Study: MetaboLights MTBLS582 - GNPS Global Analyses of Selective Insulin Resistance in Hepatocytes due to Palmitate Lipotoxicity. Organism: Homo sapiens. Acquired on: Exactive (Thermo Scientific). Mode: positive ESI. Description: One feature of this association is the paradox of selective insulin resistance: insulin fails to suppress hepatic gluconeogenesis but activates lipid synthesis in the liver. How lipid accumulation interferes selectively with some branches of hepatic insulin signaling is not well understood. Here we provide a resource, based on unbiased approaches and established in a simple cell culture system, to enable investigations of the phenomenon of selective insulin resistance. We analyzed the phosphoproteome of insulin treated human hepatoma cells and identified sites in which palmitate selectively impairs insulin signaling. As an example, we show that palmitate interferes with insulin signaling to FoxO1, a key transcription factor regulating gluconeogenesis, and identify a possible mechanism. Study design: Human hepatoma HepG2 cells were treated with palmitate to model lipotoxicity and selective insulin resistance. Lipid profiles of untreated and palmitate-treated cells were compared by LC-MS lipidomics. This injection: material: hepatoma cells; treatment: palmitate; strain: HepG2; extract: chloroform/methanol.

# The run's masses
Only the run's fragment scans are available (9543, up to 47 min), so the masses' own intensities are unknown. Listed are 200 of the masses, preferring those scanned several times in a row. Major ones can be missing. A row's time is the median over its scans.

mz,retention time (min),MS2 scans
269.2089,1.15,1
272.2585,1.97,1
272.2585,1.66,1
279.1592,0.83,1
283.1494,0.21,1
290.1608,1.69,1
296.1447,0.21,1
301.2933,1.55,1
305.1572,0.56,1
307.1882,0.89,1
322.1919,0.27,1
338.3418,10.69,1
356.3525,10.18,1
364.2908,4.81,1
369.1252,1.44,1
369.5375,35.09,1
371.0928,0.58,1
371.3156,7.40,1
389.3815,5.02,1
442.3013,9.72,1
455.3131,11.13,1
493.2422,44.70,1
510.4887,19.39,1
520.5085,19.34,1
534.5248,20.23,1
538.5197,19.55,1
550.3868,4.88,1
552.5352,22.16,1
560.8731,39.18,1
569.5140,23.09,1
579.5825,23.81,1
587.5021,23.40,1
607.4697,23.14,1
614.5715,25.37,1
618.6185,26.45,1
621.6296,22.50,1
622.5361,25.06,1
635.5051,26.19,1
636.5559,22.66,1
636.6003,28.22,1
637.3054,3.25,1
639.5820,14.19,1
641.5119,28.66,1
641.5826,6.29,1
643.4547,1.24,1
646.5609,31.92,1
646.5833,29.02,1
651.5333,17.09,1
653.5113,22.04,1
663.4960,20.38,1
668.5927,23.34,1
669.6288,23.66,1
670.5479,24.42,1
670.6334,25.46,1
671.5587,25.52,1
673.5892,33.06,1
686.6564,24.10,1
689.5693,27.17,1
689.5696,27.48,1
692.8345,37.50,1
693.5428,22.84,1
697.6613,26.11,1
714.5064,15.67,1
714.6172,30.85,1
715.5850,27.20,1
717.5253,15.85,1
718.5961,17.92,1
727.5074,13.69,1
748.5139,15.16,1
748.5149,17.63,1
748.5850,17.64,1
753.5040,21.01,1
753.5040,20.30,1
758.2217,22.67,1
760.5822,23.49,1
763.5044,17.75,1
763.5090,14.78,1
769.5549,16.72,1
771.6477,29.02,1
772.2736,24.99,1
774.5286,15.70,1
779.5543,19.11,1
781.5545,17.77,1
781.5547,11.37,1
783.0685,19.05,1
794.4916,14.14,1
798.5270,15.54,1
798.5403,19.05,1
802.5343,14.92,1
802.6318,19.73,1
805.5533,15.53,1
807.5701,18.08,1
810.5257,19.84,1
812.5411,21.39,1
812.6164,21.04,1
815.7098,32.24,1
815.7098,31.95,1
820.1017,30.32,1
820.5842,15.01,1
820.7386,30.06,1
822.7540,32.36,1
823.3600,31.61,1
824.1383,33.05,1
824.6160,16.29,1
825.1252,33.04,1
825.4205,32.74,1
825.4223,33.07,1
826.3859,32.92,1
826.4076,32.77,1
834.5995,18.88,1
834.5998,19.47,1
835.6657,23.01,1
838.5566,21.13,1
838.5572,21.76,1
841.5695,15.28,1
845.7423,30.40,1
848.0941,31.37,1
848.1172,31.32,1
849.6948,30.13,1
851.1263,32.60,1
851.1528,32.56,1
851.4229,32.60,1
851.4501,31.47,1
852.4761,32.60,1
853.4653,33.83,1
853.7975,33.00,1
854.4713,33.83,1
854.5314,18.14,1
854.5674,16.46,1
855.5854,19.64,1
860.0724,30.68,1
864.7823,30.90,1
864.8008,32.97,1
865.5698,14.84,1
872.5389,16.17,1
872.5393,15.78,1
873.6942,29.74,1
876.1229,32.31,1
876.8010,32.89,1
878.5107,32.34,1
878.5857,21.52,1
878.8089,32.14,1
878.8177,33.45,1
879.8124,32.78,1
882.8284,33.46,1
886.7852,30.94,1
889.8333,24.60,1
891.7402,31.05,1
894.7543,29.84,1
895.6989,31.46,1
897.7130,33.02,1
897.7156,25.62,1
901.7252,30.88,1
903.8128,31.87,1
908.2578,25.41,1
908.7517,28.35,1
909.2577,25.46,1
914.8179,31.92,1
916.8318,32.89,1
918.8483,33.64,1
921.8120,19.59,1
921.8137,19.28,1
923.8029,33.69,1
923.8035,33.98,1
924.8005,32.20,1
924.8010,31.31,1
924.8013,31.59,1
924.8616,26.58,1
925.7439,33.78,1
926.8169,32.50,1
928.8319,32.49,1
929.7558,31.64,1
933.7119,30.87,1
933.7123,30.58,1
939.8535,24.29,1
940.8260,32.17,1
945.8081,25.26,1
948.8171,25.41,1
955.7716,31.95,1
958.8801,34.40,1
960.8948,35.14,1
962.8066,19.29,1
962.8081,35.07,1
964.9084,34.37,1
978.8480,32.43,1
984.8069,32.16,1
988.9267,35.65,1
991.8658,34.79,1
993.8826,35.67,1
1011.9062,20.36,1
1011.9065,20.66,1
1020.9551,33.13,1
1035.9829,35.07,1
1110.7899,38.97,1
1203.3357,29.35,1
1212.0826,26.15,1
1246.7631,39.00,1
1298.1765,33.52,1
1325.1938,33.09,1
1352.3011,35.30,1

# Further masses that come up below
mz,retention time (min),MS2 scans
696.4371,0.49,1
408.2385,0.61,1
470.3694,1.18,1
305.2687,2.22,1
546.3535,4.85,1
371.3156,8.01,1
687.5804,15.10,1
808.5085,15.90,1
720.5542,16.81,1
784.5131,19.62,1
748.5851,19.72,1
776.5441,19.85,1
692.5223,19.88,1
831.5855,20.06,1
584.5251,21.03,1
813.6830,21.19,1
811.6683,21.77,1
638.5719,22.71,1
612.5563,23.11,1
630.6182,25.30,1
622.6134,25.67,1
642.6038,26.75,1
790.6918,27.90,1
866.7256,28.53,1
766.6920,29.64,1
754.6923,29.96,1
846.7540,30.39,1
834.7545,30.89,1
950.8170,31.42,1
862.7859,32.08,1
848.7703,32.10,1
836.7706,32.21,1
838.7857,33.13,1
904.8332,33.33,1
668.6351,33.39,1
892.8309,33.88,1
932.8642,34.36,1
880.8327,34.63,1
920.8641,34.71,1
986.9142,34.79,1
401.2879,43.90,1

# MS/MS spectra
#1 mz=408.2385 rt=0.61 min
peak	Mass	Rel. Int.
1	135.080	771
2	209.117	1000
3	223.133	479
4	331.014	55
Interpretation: [M+NH4]+ of C22H30O6; best candidate, uncertain: COCC(O)COc1ccc(C(C)(C)c2ccc(OCC(O)CO)cc2)cc1. Class: Benzene and substituted derivatives.
Ranked candidates for C22H30O6 [M+NH4]+: COCC(O)COc1ccc(C(C)(C)c2ccc(OCC(O)CO)cc2)cc1, p=0.61; COC(CO)COc1ccc(C(C)(C)c2ccc(OCC(O)CO)cc2)cc1, p=0.05; not listed, p=0.34
Peaks: 209.117 C12H17O3+; 135.080 C9H11O+

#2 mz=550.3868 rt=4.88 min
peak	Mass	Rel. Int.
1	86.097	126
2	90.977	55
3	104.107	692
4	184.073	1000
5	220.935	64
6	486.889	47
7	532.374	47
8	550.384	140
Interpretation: Lipid: LPC 20:1 (C28H56NO7P, [M+H]+).
Peaks: 550.384 C28H57NO7P+ precursor; 184.073 C5H15NO4P+; 104.107 C5H14NO+; 86.097 C5H12N+

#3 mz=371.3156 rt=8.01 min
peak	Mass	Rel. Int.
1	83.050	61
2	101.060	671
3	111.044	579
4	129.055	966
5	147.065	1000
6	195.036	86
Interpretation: [M+H]+ of C22H42O4; best candidate, uncertain: Di(2-ethylhexyl) adipate, CCCCC(CC)COC(=O)CCCCC(=O)OCC(CC)CCCC. Class: Fatty Acyls.
Ranked candidates for C22H42O4 [M+H]+: Di(2-ethylhexyl) adipate, CCCCC(CC)COC(=O)CCCCC(=O)OCC(CC)CCCC, p=0.53; bis(2,2,4-trimethylpentyl) hexanedioate, CC(C)CC(C)(C)COC(=O)CCCCC(=O)OCC(C)(C)CC(C)C, p=0.05; Dioctyl adipate, CCCCCCCCOC(=O)CCCCC(=O)OCCCCCCCC, p=0.04; not listed, p=0.38
Peaks: 147.065 C6H11O4+; 129.055 C6H9O3+; 111.044 C6H7O2+; 101.060 C5H9O2+; 83.050 C5H7O+

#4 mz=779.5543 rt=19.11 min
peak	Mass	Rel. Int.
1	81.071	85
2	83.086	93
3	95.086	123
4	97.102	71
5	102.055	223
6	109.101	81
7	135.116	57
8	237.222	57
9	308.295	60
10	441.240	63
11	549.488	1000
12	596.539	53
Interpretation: Probably PS 34:1, C40H76NO10P, as [M+NH4]+.
Peaks: 549.488 C30H65N2O6+; 441.240 C18H38N2O8P+; 237.222 C16H29O+; 135.116 C10H15+; 109.101 C8H13+; 102.055 C4H8NO2+; 97.102 C7H13+; 95.086 C7H11+; 83.086 C6H11+; 81.071 C6H9+

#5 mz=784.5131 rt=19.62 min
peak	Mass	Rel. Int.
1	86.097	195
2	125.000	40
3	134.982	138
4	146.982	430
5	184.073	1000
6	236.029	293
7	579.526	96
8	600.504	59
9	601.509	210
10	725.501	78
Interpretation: A weak lead: PC 34:5;O2, C42H74NO10P, [M+H]+.
Peaks: 601.509 C38H67NO4+•; 184.073 C5H15NO4P+; 125.000 C2H6O4P+; 86.097 C5H12N+

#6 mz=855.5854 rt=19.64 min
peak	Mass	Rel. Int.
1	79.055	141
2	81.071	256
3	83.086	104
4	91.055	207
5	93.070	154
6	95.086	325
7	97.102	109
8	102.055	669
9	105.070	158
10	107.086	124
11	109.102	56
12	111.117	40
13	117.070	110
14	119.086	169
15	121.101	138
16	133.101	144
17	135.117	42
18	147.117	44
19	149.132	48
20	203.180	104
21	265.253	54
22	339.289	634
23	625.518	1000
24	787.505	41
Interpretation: Probably PS 40:5, C46H80NO10P, as [M+NH4]+.
Peaks: 203.180 C15H23+; 147.117 C11H15+; 135.117 C10H15+; 133.101 C10H13+; 121.101 C9H13+; 119.086 C9H11+; 117.070 C9H9+; 111.117 C8H15+; 109.102 C8H13+; 107.086 C8H11+; 105.070 C8H9+; 102.055 C4H8NO2+; 97.102 C7H13+; 95.086 C7H11+; 93.070 C7H9+; 91.055 C7H7+; 83.086 C6H11+; 81.071 C6H9+; 79.055 C6H7+

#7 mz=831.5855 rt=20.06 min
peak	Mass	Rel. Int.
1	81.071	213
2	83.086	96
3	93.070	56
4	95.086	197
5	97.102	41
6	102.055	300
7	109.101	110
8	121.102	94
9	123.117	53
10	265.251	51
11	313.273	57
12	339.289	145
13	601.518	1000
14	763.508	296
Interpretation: A weak lead: PS 38:3, C44H80NO10P, [M+NH4]+.
Peaks: 601.518 C34H69N2O6+; 123.117 C9H15+; 121.102 C9H13+; 109.101 C8H13+; 102.055 C4H8NO2+; 97.102 C7H13+; 95.086 C7H11+; 93.070 C7H9+; 83.086 C6H11+; 81.071 C6H9+

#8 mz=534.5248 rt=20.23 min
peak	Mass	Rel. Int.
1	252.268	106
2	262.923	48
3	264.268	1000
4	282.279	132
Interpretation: Cer 18:1;O2/17:0, C35H69NO3, [M+H-H2O]+; ceramide by its class-specific fragments. Double-bond positions are not determined.

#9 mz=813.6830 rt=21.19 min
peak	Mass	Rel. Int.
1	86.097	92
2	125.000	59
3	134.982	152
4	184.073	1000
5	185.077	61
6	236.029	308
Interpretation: Lipid: SM 42:2;O2 (C47H93N2O6P, [M+H]+).
Peaks: 184.073 C5H15NO4P+; 125.000 C2H6O4P+; 86.097 C5H12N+

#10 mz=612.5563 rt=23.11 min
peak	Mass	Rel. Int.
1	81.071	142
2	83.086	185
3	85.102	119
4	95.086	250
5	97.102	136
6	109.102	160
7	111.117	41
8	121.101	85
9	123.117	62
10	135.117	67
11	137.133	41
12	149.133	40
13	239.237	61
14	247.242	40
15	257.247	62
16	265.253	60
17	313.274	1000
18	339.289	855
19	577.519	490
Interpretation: DG 16:0_18:1, C37H70O5, [M+NH4]+; diacylglycerol by its class-specific fragments.
Peaks: 265.253 C18H33O+; 239.237 C16H31O+; 149.133 C11H17+; 137.133 C10H17+; 135.117 C10H15+; 123.117 C9H15+; 121.101 C9H13+; 111.117 C8H15+; 109.102 C8H13+; 97.102 C7H13+; 95.086 C7H11+; 85.102 C6H13+; 83.086 C6H11+; 81.071 C6H9+

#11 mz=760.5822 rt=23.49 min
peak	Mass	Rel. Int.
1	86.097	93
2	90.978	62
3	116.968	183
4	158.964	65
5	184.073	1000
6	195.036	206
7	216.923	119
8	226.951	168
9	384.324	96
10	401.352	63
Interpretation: [M+H]+ of PC 34:1, C42H82NO8P (rule-based lipid annotation). Sum composition; the individual chains are not resolved.
Peaks: 184.073 C5H15NO4P+; 86.097 C5H12N+

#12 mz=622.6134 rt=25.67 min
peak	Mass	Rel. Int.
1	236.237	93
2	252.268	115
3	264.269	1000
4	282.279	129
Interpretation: Lipid: Cer 18:1;O2/22:0 (C40H79NO3, [M+H]+).
Peaks: 282.279 C18H36NO+

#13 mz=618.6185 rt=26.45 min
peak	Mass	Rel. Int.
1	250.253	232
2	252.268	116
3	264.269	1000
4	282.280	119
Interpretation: Lipid: Cer 18:1;O2/23:0 (C41H81NO3, [M+H-H2O]+).
Peaks: 282.280 C18H36NO+; 250.253 C17H32N+

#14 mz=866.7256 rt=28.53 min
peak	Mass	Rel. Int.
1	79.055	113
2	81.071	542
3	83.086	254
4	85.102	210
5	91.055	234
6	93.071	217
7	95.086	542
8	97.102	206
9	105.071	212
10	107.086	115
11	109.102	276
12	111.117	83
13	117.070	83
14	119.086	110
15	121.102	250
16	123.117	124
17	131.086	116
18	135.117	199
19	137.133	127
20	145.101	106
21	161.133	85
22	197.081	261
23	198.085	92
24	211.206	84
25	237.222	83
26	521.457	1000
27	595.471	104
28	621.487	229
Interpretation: [M+NH4]+ of C55H92O6. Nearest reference: TG 52:7; the fit is partial. Compound class: triacylglycerol.
Peaks: 521.457 C33H61O4+; 237.222 C16H29O+; 211.206 C14H27O+; 161.133 C12H17+; 145.101 C11H13+; 137.133 C10H17+; 135.117 C10H15+; 131.086 C10H11+; 123.117 C9H15+; 121.102 C9H13+; 119.086 C9H11+; 117.070 C9H9+; 111.117 C8H15+; 109.102 C8H13+; 107.086 C8H11+; 105.071 C8H9+; 97.102 C7H13+; 95.086 C7H11+; 93.071 C7H9+; 91.055 C7H7+

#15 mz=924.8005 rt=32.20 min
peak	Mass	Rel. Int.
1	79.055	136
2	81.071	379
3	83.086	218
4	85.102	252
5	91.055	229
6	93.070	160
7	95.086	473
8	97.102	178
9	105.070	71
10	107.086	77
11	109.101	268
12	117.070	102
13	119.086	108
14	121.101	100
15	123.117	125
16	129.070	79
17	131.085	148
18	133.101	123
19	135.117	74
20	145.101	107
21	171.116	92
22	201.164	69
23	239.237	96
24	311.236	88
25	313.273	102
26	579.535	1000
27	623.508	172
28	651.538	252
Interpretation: Lipid: TG 56:6 (C59H102O6, [M+NH4]+).
Peaks: 651.538 C43H71O4+; 623.508 C41H67O4+; 239.237 C16H31O+; 201.164 C15H21+; 145.101 C11H13+; 135.117 C10H15+; 133.101 C10H13+; 131.085 C10H11+; 129.070 C10H9+; 123.117 C9H15+; 121.101 C9H13+; 119.086 C9H11+; 117.070 C9H9+; 109.101 C8H13+; 107.086 C8H11+; 105.070 C8H9+; 97.102 C7H13+; 95.086 C7H11+; 93.070 C7H9+; 91.055 C7H7+; 85.102 C6H13+; 83.086 C6H11+; 81.071 C6H9+; 79.055 C6H7+

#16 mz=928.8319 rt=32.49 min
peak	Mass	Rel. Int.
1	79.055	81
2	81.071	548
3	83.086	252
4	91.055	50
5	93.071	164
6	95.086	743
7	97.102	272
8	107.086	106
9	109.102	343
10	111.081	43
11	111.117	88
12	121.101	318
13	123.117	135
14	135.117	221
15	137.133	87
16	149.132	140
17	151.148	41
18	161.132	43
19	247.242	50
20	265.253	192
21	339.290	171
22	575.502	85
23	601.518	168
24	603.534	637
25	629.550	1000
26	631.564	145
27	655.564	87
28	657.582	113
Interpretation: Level 3: TG 56:4 | C59H106O6 | [M+NH4]+. Sum composition; the individual chains are not resolved.
Peaks: 339.290 C21H39O3+; 161.132 C12H17+; 151.148 C11H19+; 149.132 C11H17+; 137.133 C10H17+; 135.117 C10H15+; 123.117 C9H15+; 121.101 C9H13+; 111.117 C8H15+; 111.081 C7H11O+; 109.102 C8H13+; 107.086 C8H11+; 97.102 C7H13+; 95.086 C7H11+; 93.071 C7H9+; 91.055 C7H7+; 83.086 C6H11+; 81.071 C6H9+; 79.055 C6H7+

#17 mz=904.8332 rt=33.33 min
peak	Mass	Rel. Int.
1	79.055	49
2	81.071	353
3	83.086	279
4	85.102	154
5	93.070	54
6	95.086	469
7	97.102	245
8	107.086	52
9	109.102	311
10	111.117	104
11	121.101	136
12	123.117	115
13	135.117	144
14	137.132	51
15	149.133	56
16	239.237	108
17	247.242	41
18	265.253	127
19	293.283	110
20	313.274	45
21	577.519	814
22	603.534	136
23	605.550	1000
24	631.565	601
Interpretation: [M+NH4]+ of TG 54:2, C57H106O6 (rule-based lipid annotation). Only the total of carbons and double bonds is known.
Peaks: 265.253 C18H33O+; 239.237 C16H31O+; 149.133 C11H17+; 137.132 C10H17+; 135.117 C10H15+; 123.117 C9H15+; 121.101 C9H13+; 111.117 C8H15+; 109.102 C8H13+; 107.086 C8H11+; 97.102 C7H13+; 95.086 C7H11+; 93.070 C7H9+; 85.102 C6H13+; 83.086 C6H11+; 81.071 C6H9+; 79.055 C6H7+

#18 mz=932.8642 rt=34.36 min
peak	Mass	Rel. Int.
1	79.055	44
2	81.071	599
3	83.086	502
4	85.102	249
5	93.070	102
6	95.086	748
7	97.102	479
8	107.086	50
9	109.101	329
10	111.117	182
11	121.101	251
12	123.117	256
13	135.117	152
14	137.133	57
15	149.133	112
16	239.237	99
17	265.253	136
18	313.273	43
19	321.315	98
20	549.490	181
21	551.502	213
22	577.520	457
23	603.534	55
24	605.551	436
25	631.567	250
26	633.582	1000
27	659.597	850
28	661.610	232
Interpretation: [M+NH4]+ of TG 56:2, C59H110O6 (rule-based lipid annotation).
Peaks: 631.567 C41H75O4+; 577.520 C37H69O4+; 549.490 C35H65O4+; 265.253 C18H33O+; 149.133 C11H17+; 137.133 C10H17+; 135.117 C10H15+; 123.117 C9H15+; 121.101 C9H13+; 111.117 C8H15+; 109.101 C8H13+; 107.086 C8H11+; 97.102 C7H13+; 95.086 C7H11+; 93.070 C7H9+; 85.102 C6H13+; 83.086 C6H11+; 81.071 C6H9+; 79.055 C6H7+

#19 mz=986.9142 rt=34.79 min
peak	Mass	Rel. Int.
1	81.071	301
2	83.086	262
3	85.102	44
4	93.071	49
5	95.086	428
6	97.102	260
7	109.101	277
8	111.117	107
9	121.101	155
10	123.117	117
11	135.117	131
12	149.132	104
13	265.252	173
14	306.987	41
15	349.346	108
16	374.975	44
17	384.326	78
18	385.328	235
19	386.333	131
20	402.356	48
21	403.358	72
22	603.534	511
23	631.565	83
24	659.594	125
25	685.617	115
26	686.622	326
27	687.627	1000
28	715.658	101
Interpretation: Lipid: TG 60:3 (C63H116O6, [M+NH4]+).
Peaks: 686.622 C45H82O4+•; 685.617 C45H81O4+; 403.358 C27H47O2+; 149.132 C11H17+; 135.117 C10H15+; 123.117 C9H15+; 121.101 C9H13+; 111.117 C8H15+; 109.101 C8H13+; 97.102 C7H13+; 95.086 C7H11+; 93.071 C7H9+; 85.102 C6H13+; 83.086 C6H11+; 81.071 C6H9+

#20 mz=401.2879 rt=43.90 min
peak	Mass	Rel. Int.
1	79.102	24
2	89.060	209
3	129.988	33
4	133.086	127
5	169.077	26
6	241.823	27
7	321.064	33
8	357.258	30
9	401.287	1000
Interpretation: Tentatively 2-[2-[2-[2-(2-decoxyethoxy)ethoxy]ethoxy]ethoxy]ethanol, CCCCCCCCCCOCCOCCOCCOCCOCCO or a related isomer (C20H42O6, [M+Na]+). Class: Organooxygen compounds. This ion alone may not settle the call.
Peaks: 401.287 C20H42NaO6+ precursor; 133.086 C6H13O3+; 89.060 C4H9O2+

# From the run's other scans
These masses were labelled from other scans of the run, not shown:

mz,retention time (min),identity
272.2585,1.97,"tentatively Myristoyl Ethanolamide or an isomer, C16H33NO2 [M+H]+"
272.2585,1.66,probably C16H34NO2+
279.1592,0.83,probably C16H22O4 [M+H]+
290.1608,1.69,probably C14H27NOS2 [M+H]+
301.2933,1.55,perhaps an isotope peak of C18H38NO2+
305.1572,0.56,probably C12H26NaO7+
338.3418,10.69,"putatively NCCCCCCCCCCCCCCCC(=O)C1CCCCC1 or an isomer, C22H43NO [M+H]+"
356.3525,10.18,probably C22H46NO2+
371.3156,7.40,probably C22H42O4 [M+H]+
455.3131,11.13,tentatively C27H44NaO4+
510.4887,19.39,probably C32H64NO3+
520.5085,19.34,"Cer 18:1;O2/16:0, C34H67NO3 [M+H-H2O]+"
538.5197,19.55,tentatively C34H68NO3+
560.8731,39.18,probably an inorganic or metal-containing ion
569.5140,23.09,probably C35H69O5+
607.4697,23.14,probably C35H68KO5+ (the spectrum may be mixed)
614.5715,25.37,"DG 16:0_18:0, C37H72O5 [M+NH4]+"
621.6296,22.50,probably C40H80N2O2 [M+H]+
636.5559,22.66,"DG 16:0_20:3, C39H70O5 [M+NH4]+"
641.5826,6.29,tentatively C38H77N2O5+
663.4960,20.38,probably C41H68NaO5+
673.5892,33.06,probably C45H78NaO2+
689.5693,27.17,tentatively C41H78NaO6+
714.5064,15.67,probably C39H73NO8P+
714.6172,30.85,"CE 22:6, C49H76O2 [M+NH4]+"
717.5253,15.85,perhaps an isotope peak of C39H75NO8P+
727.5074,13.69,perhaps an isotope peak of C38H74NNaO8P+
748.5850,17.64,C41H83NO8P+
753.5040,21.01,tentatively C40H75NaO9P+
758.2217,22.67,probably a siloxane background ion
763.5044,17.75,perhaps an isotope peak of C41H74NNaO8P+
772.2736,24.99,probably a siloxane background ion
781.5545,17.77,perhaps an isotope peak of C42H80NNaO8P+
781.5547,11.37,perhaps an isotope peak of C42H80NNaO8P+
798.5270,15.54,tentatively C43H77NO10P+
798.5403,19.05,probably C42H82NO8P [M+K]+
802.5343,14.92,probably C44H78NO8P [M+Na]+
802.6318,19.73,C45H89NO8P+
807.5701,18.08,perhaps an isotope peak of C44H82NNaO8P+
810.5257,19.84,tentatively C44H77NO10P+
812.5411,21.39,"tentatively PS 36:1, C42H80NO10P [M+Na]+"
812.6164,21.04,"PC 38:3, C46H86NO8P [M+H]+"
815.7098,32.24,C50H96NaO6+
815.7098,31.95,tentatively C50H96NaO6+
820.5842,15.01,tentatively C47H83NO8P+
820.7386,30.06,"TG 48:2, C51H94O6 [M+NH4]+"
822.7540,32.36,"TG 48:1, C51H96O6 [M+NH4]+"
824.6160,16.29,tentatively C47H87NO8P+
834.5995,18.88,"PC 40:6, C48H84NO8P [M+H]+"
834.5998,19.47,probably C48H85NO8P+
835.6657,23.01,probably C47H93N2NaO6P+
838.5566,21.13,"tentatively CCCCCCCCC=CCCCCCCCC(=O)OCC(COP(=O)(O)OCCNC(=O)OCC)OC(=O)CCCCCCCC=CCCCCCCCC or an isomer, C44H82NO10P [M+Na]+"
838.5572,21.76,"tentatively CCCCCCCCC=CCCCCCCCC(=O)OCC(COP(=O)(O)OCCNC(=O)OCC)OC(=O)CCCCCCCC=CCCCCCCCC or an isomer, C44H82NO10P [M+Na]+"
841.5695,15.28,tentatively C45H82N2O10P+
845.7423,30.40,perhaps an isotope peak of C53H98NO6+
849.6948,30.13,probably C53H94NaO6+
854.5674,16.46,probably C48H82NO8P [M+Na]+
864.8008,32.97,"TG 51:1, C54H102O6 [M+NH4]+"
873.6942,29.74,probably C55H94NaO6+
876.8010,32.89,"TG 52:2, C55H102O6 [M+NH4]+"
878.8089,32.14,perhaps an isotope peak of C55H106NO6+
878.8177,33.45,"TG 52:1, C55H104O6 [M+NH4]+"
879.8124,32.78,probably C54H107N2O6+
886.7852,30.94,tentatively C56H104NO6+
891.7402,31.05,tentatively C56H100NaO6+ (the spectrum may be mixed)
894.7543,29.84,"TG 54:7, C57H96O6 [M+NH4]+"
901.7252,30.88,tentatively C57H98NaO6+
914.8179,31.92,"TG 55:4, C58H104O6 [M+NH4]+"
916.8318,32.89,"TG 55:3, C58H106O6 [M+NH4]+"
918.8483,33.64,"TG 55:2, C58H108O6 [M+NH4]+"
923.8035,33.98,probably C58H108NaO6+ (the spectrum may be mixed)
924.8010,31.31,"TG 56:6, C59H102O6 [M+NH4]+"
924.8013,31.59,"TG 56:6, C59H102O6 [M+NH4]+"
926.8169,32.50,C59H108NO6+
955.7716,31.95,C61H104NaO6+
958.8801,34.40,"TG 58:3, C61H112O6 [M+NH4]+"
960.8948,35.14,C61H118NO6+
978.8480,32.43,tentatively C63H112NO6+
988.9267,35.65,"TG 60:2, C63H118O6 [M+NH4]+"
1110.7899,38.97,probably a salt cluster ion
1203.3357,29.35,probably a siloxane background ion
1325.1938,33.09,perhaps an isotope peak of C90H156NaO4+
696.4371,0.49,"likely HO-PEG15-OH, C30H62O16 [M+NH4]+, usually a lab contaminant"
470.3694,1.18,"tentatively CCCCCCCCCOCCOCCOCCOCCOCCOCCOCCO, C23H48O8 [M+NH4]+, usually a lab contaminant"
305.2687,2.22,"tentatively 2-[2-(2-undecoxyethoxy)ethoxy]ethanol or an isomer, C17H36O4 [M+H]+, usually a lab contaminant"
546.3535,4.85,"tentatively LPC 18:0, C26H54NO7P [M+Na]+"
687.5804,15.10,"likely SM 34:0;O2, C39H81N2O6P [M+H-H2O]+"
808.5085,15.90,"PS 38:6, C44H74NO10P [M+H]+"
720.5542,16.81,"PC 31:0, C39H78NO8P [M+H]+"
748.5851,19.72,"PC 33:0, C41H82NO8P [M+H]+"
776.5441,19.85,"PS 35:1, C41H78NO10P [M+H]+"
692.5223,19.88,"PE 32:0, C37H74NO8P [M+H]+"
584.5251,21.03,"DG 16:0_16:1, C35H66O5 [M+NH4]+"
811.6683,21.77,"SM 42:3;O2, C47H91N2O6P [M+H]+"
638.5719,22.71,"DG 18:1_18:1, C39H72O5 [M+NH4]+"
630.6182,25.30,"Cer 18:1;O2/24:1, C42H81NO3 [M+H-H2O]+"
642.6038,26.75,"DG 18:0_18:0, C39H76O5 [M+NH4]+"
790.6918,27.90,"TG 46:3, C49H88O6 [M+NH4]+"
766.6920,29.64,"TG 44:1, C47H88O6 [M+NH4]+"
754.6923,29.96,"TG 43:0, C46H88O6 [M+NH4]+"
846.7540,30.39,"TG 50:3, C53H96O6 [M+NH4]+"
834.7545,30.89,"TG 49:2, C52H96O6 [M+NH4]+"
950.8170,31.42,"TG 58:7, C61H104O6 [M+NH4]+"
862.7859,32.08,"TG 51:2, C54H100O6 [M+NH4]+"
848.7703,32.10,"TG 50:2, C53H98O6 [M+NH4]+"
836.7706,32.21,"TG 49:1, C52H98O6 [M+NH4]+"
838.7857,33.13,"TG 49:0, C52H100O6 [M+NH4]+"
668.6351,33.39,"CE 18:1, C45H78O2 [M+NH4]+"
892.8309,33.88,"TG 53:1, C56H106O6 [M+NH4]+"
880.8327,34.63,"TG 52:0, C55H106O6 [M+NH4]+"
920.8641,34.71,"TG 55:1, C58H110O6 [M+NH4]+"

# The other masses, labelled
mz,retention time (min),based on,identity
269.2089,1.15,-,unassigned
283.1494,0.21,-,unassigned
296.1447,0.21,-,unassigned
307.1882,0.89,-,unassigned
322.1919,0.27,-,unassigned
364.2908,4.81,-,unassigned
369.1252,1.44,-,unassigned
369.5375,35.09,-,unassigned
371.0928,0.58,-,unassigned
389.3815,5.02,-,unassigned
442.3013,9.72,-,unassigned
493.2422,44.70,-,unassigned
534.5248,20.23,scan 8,"Cer 18:1;O2/17:0, C35H69NO3 [M+H-H2O]+"
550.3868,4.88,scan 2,"LPC 20:1, C28H56NO7P [M+H]+"
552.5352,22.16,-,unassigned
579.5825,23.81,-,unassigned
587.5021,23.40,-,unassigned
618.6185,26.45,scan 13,"Cer 18:1;O2/23:0, C41H81NO3 [M+H-H2O]+"
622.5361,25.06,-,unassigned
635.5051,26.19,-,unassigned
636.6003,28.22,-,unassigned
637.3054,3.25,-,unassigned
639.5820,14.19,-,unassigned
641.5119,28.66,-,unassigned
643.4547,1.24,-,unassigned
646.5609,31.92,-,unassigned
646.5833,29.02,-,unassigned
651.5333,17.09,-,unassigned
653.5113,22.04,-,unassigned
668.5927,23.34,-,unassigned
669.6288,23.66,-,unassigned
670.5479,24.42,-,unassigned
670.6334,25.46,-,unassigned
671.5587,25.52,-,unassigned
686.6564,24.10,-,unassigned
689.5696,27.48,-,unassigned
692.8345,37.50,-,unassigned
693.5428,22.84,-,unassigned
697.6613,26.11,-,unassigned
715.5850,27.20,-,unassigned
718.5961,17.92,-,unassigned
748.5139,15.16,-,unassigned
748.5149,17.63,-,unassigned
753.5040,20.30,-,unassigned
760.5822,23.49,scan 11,"PC 34:1, C42H82NO8P [M+H]+"
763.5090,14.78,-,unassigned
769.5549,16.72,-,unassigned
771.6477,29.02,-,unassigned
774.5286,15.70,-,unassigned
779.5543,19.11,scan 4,"likely PS 34:1, C40H76NO10P [M+NH4]+"
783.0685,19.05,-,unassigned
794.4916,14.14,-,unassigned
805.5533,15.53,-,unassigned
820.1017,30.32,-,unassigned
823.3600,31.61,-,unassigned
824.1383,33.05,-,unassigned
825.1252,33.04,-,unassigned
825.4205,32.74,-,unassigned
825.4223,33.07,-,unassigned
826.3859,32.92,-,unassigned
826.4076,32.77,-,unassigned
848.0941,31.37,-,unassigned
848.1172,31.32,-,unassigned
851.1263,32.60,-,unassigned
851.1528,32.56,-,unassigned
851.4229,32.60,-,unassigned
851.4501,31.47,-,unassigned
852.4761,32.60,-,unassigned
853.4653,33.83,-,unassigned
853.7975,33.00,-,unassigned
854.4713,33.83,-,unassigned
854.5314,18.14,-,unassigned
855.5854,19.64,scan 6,"likely PS 40:5, C46H80NO10P [M+NH4]+"
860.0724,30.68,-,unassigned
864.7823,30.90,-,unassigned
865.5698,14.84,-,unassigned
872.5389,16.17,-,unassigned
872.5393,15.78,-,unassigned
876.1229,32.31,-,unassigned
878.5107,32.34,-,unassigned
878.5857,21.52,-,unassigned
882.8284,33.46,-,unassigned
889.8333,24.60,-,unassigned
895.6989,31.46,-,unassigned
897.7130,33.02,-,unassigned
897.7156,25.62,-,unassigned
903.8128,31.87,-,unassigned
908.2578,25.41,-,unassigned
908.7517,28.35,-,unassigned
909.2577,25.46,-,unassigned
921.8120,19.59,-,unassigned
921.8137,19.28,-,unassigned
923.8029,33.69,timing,probably [M+Na]+ of the molecule that gives 918.8483 (TG 55:2)
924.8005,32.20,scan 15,"TG 56:6, C59H102O6 [M+NH4]+"
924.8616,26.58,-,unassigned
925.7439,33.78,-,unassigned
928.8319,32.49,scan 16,"TG 56:4, C59H106O6 [M+NH4]+"
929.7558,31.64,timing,probably [M+Na]+ of the molecule that gives 924.8013 (TG 56:6)
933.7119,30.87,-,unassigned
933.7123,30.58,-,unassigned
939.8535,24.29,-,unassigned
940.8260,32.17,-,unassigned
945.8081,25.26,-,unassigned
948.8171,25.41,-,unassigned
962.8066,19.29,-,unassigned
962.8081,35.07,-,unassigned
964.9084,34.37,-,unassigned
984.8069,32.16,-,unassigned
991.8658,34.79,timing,probably [M+Na]+ of the molecule that gives 986.9142 (TG 60:3)
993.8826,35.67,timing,probably [M+Na]+ of the molecule that gives 988.9267 (TG 60:2)
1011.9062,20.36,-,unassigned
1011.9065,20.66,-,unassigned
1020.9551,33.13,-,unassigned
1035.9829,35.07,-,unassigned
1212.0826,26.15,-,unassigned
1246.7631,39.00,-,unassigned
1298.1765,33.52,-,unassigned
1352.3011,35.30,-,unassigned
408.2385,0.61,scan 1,"tentatively COCC(O)COc1ccc(C(C)(C)c2ccc(OCC(O)CO)cc2)cc1, C22H30O6 [M+NH4]+, usually a lab contaminant"
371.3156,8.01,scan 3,"tentatively Di(2-ethylhexyl) adipate, C22H42O4 [M+H]+, usually a lab contaminant"
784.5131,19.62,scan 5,"tentatively PC 34:5;O2, C42H74NO10P [M+H]+"
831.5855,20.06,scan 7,"tentatively PS 38:3, C44H80NO10P [M+NH4]+"
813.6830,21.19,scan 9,"SM 42:2;O2, C47H93N2O6P [M+H]+"
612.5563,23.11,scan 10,"DG 16:0_18:1, C37H70O5 [M+NH4]+"
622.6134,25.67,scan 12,"Cer 18:1;O2/22:0, C40H79NO3 [M+H]+"
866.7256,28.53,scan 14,"tentatively TG 52:7 or an isomer, C55H92O6 [M+NH4]+"
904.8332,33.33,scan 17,"TG 54:2, C57H106O6 [M+NH4]+"
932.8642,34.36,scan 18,"TG 56:2, C59H110O6 [M+NH4]+"
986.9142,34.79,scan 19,"TG 60:3, C63H116O6 [M+NH4]+"
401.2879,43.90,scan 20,"tentatively 2-[2-[2-[2-(2-decoxyethoxy)ethoxy]ethoxy]ethoxy]ethanol or an isomer, C20H42O6 [M+Na]+, usually a lab contaminant"

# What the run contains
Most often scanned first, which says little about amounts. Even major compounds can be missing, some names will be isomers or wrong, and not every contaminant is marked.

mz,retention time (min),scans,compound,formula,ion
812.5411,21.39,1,tentatively PS 36:1,C42H80NO10P,[M+Na]+
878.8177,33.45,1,TG 52:1,C55H104O6,[M+NH4]+
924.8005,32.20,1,TG 56:6,C59H102O6,[M+NH4]+
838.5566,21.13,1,tentatively CCCCCCCCC=CCCCCCCCC(=O)OCC(COP(=O)(O)OCCNC(=O)OCC)OC(=O)CCCCCCCC=CCCCCCCCC or an isomer,C44H82NO10P,[M+Na]+
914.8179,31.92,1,TG 55:4,C58H104O6,[M+NH4]+
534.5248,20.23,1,Cer 18:1;O2/17:0,C35H69NO3,[M+H-H2O]+
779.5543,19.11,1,likely PS 34:1,C40H76NO10P,[M+NH4]+
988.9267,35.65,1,TG 60:2,C63H118O6,[M+NH4]+
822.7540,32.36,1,TG 48:1,C51H96O6,[M+NH4]+
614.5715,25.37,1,DG 16:0_18:0,C37H72O5,[M+NH4]+
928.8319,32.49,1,TG 56:4,C59H106O6,[M+NH4]+
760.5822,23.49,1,PC 34:1,C42H82NO8P,[M+H]+
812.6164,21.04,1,PC 38:3,C46H86NO8P,[M+H]+
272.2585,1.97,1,tentatively Myristoyl Ethanolamide or an isomer,C16H33NO2,[M+H]+
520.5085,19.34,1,Cer 18:1;O2/16:0,C34H67NO3,[M+H-H2O]+
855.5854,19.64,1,likely PS 40:5,C46H80NO10P,[M+NH4]+
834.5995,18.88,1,PC 40:6,C48H84NO8P,[M+H]+
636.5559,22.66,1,DG 16:0_20:3,C39H70O5,[M+NH4]+
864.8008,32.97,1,TG 51:1,C54H102O6,[M+NH4]+
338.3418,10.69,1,putatively NCCCCCCCCCCCCCCCC(=O)C1CCCCC1 or an isomer,C22H43NO,[M+H]+
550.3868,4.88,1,LPC 20:1,C28H56NO7P,[M+H]+
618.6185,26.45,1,Cer 18:1;O2/23:0,C41H81NO3,[M+H-H2O]+
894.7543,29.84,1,TG 54:7,C57H96O6,[M+NH4]+
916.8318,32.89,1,TG 55:3,C58H106O6,[M+NH4]+
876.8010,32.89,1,TG 52:2,C55H102O6,[M+NH4]+
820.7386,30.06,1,TG 48:2,C51H94O6,[M+NH4]+
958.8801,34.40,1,TG 58:3,C61H112O6,[M+NH4]+
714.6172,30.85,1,CE 22:6,C49H76O2,[M+NH4]+
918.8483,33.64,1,TG 55:2,C58H108O6,[M+NH4]+
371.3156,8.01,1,"tentatively Di(2-ethylhexyl) adipate, usually a lab contaminant",C22H42O4,[M+H]+
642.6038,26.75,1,DG 18:0_18:0,C39H76O5,[M+NH4]+
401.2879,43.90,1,"tentatively 2-[2-[2-[2-(2-decoxyethoxy)ethoxy]ethoxy]ethoxy]ethanol or an isomer, usually a lab contaminant",C20H42O6,[M+Na]+
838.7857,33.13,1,TG 49:0,C52H100O6,[M+NH4]+
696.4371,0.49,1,"likely HO-PEG15-OH, usually a lab contaminant",C30H62O16,[M+NH4]+
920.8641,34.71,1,TG 55:1,C58H110O6,[M+NH4]+
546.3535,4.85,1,tentatively LPC 18:0,C26H54NO7P,[M+Na]+
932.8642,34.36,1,TG 56:2,C59H110O6,[M+NH4]+
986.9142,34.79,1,TG 60:3,C63H116O6,[M+NH4]+
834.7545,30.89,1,TG 49:2,C52H96O6,[M+NH4]+
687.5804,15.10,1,likely SM 34:0;O2,C39H81N2O6P,[M+H-H2O]+
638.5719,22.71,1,DG 18:1_18:1,C39H72O5,[M+NH4]+
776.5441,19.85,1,PS 35:1,C41H78NO10P,[M+H]+
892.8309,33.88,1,TG 53:1,C56H106O6,[M+NH4]+
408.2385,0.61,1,"tentatively COCC(O)COc1ccc(C(C)(C)c2ccc(OCC(O)CO)cc2)cc1, usually a lab contaminant",C22H30O6,[M+NH4]+
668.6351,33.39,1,CE 18:1,C45H78O2,[M+NH4]+
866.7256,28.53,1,tentatively TG 52:7 or an isomer,C55H92O6,[M+NH4]+
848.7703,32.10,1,TG 50:2,C53H98O6,[M+NH4]+
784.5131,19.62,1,tentatively PC 34:5;O2,C42H74NO10P,[M+H]+
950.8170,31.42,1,TG 58:7,C61H104O6,[M+NH4]+
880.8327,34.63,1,TG 52:0,C55H106O6,[M+NH4]+
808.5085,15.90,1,PS 38:6,C44H74NO10P,[M+H]+
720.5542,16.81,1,PC 31:0,C39H78NO8P,[M+H]+
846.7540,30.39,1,TG 50:3,C53H96O6,[M+NH4]+
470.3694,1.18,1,"tentatively CCCCCCCCCOCCOCCOCCOCCOCCOCCOCCO, usually a lab contaminant",C23H48O8,[M+NH4]+
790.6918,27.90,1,TG 46:3,C49H88O6,[M+NH4]+
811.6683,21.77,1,SM 42:3;O2,C47H91N2O6P,[M+H]+
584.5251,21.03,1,DG 16:0_16:1,C35H66O5,[M+NH4]+
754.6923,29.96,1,TG 43:0,C46H88O6,[M+NH4]+
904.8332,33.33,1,TG 54:2,C57H106O6,[M+NH4]+
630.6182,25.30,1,Cer 18:1;O2/24:1,C42H81NO3,[M+H-H2O]+
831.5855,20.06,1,tentatively PS 38:3,C44H80NO10P,[M+NH4]+
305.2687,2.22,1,"tentatively 2-[2-(2-undecoxyethoxy)ethoxy]ethanol or an isomer, usually a lab contaminant",C17H36O4,[M+H]+
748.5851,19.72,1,PC 33:0,C41H82NO8P,[M+H]+
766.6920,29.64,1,TG 44:1,C47H88O6,[M+NH4]+
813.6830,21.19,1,SM 42:2;O2,C47H93N2O6P,[M+H]+
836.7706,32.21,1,TG 49:1,C52H98O6,[M+NH4]+
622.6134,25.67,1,Cer 18:1;O2/22:0,C40H79NO3,[M+H]+
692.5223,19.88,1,PE 32:0,C37H74NO8P,[M+H]+
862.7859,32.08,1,TG 51:2,C54H100O6,[M+NH4]+
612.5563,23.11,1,DG 16:0_18:1,C37H70O5,[M+NH4]+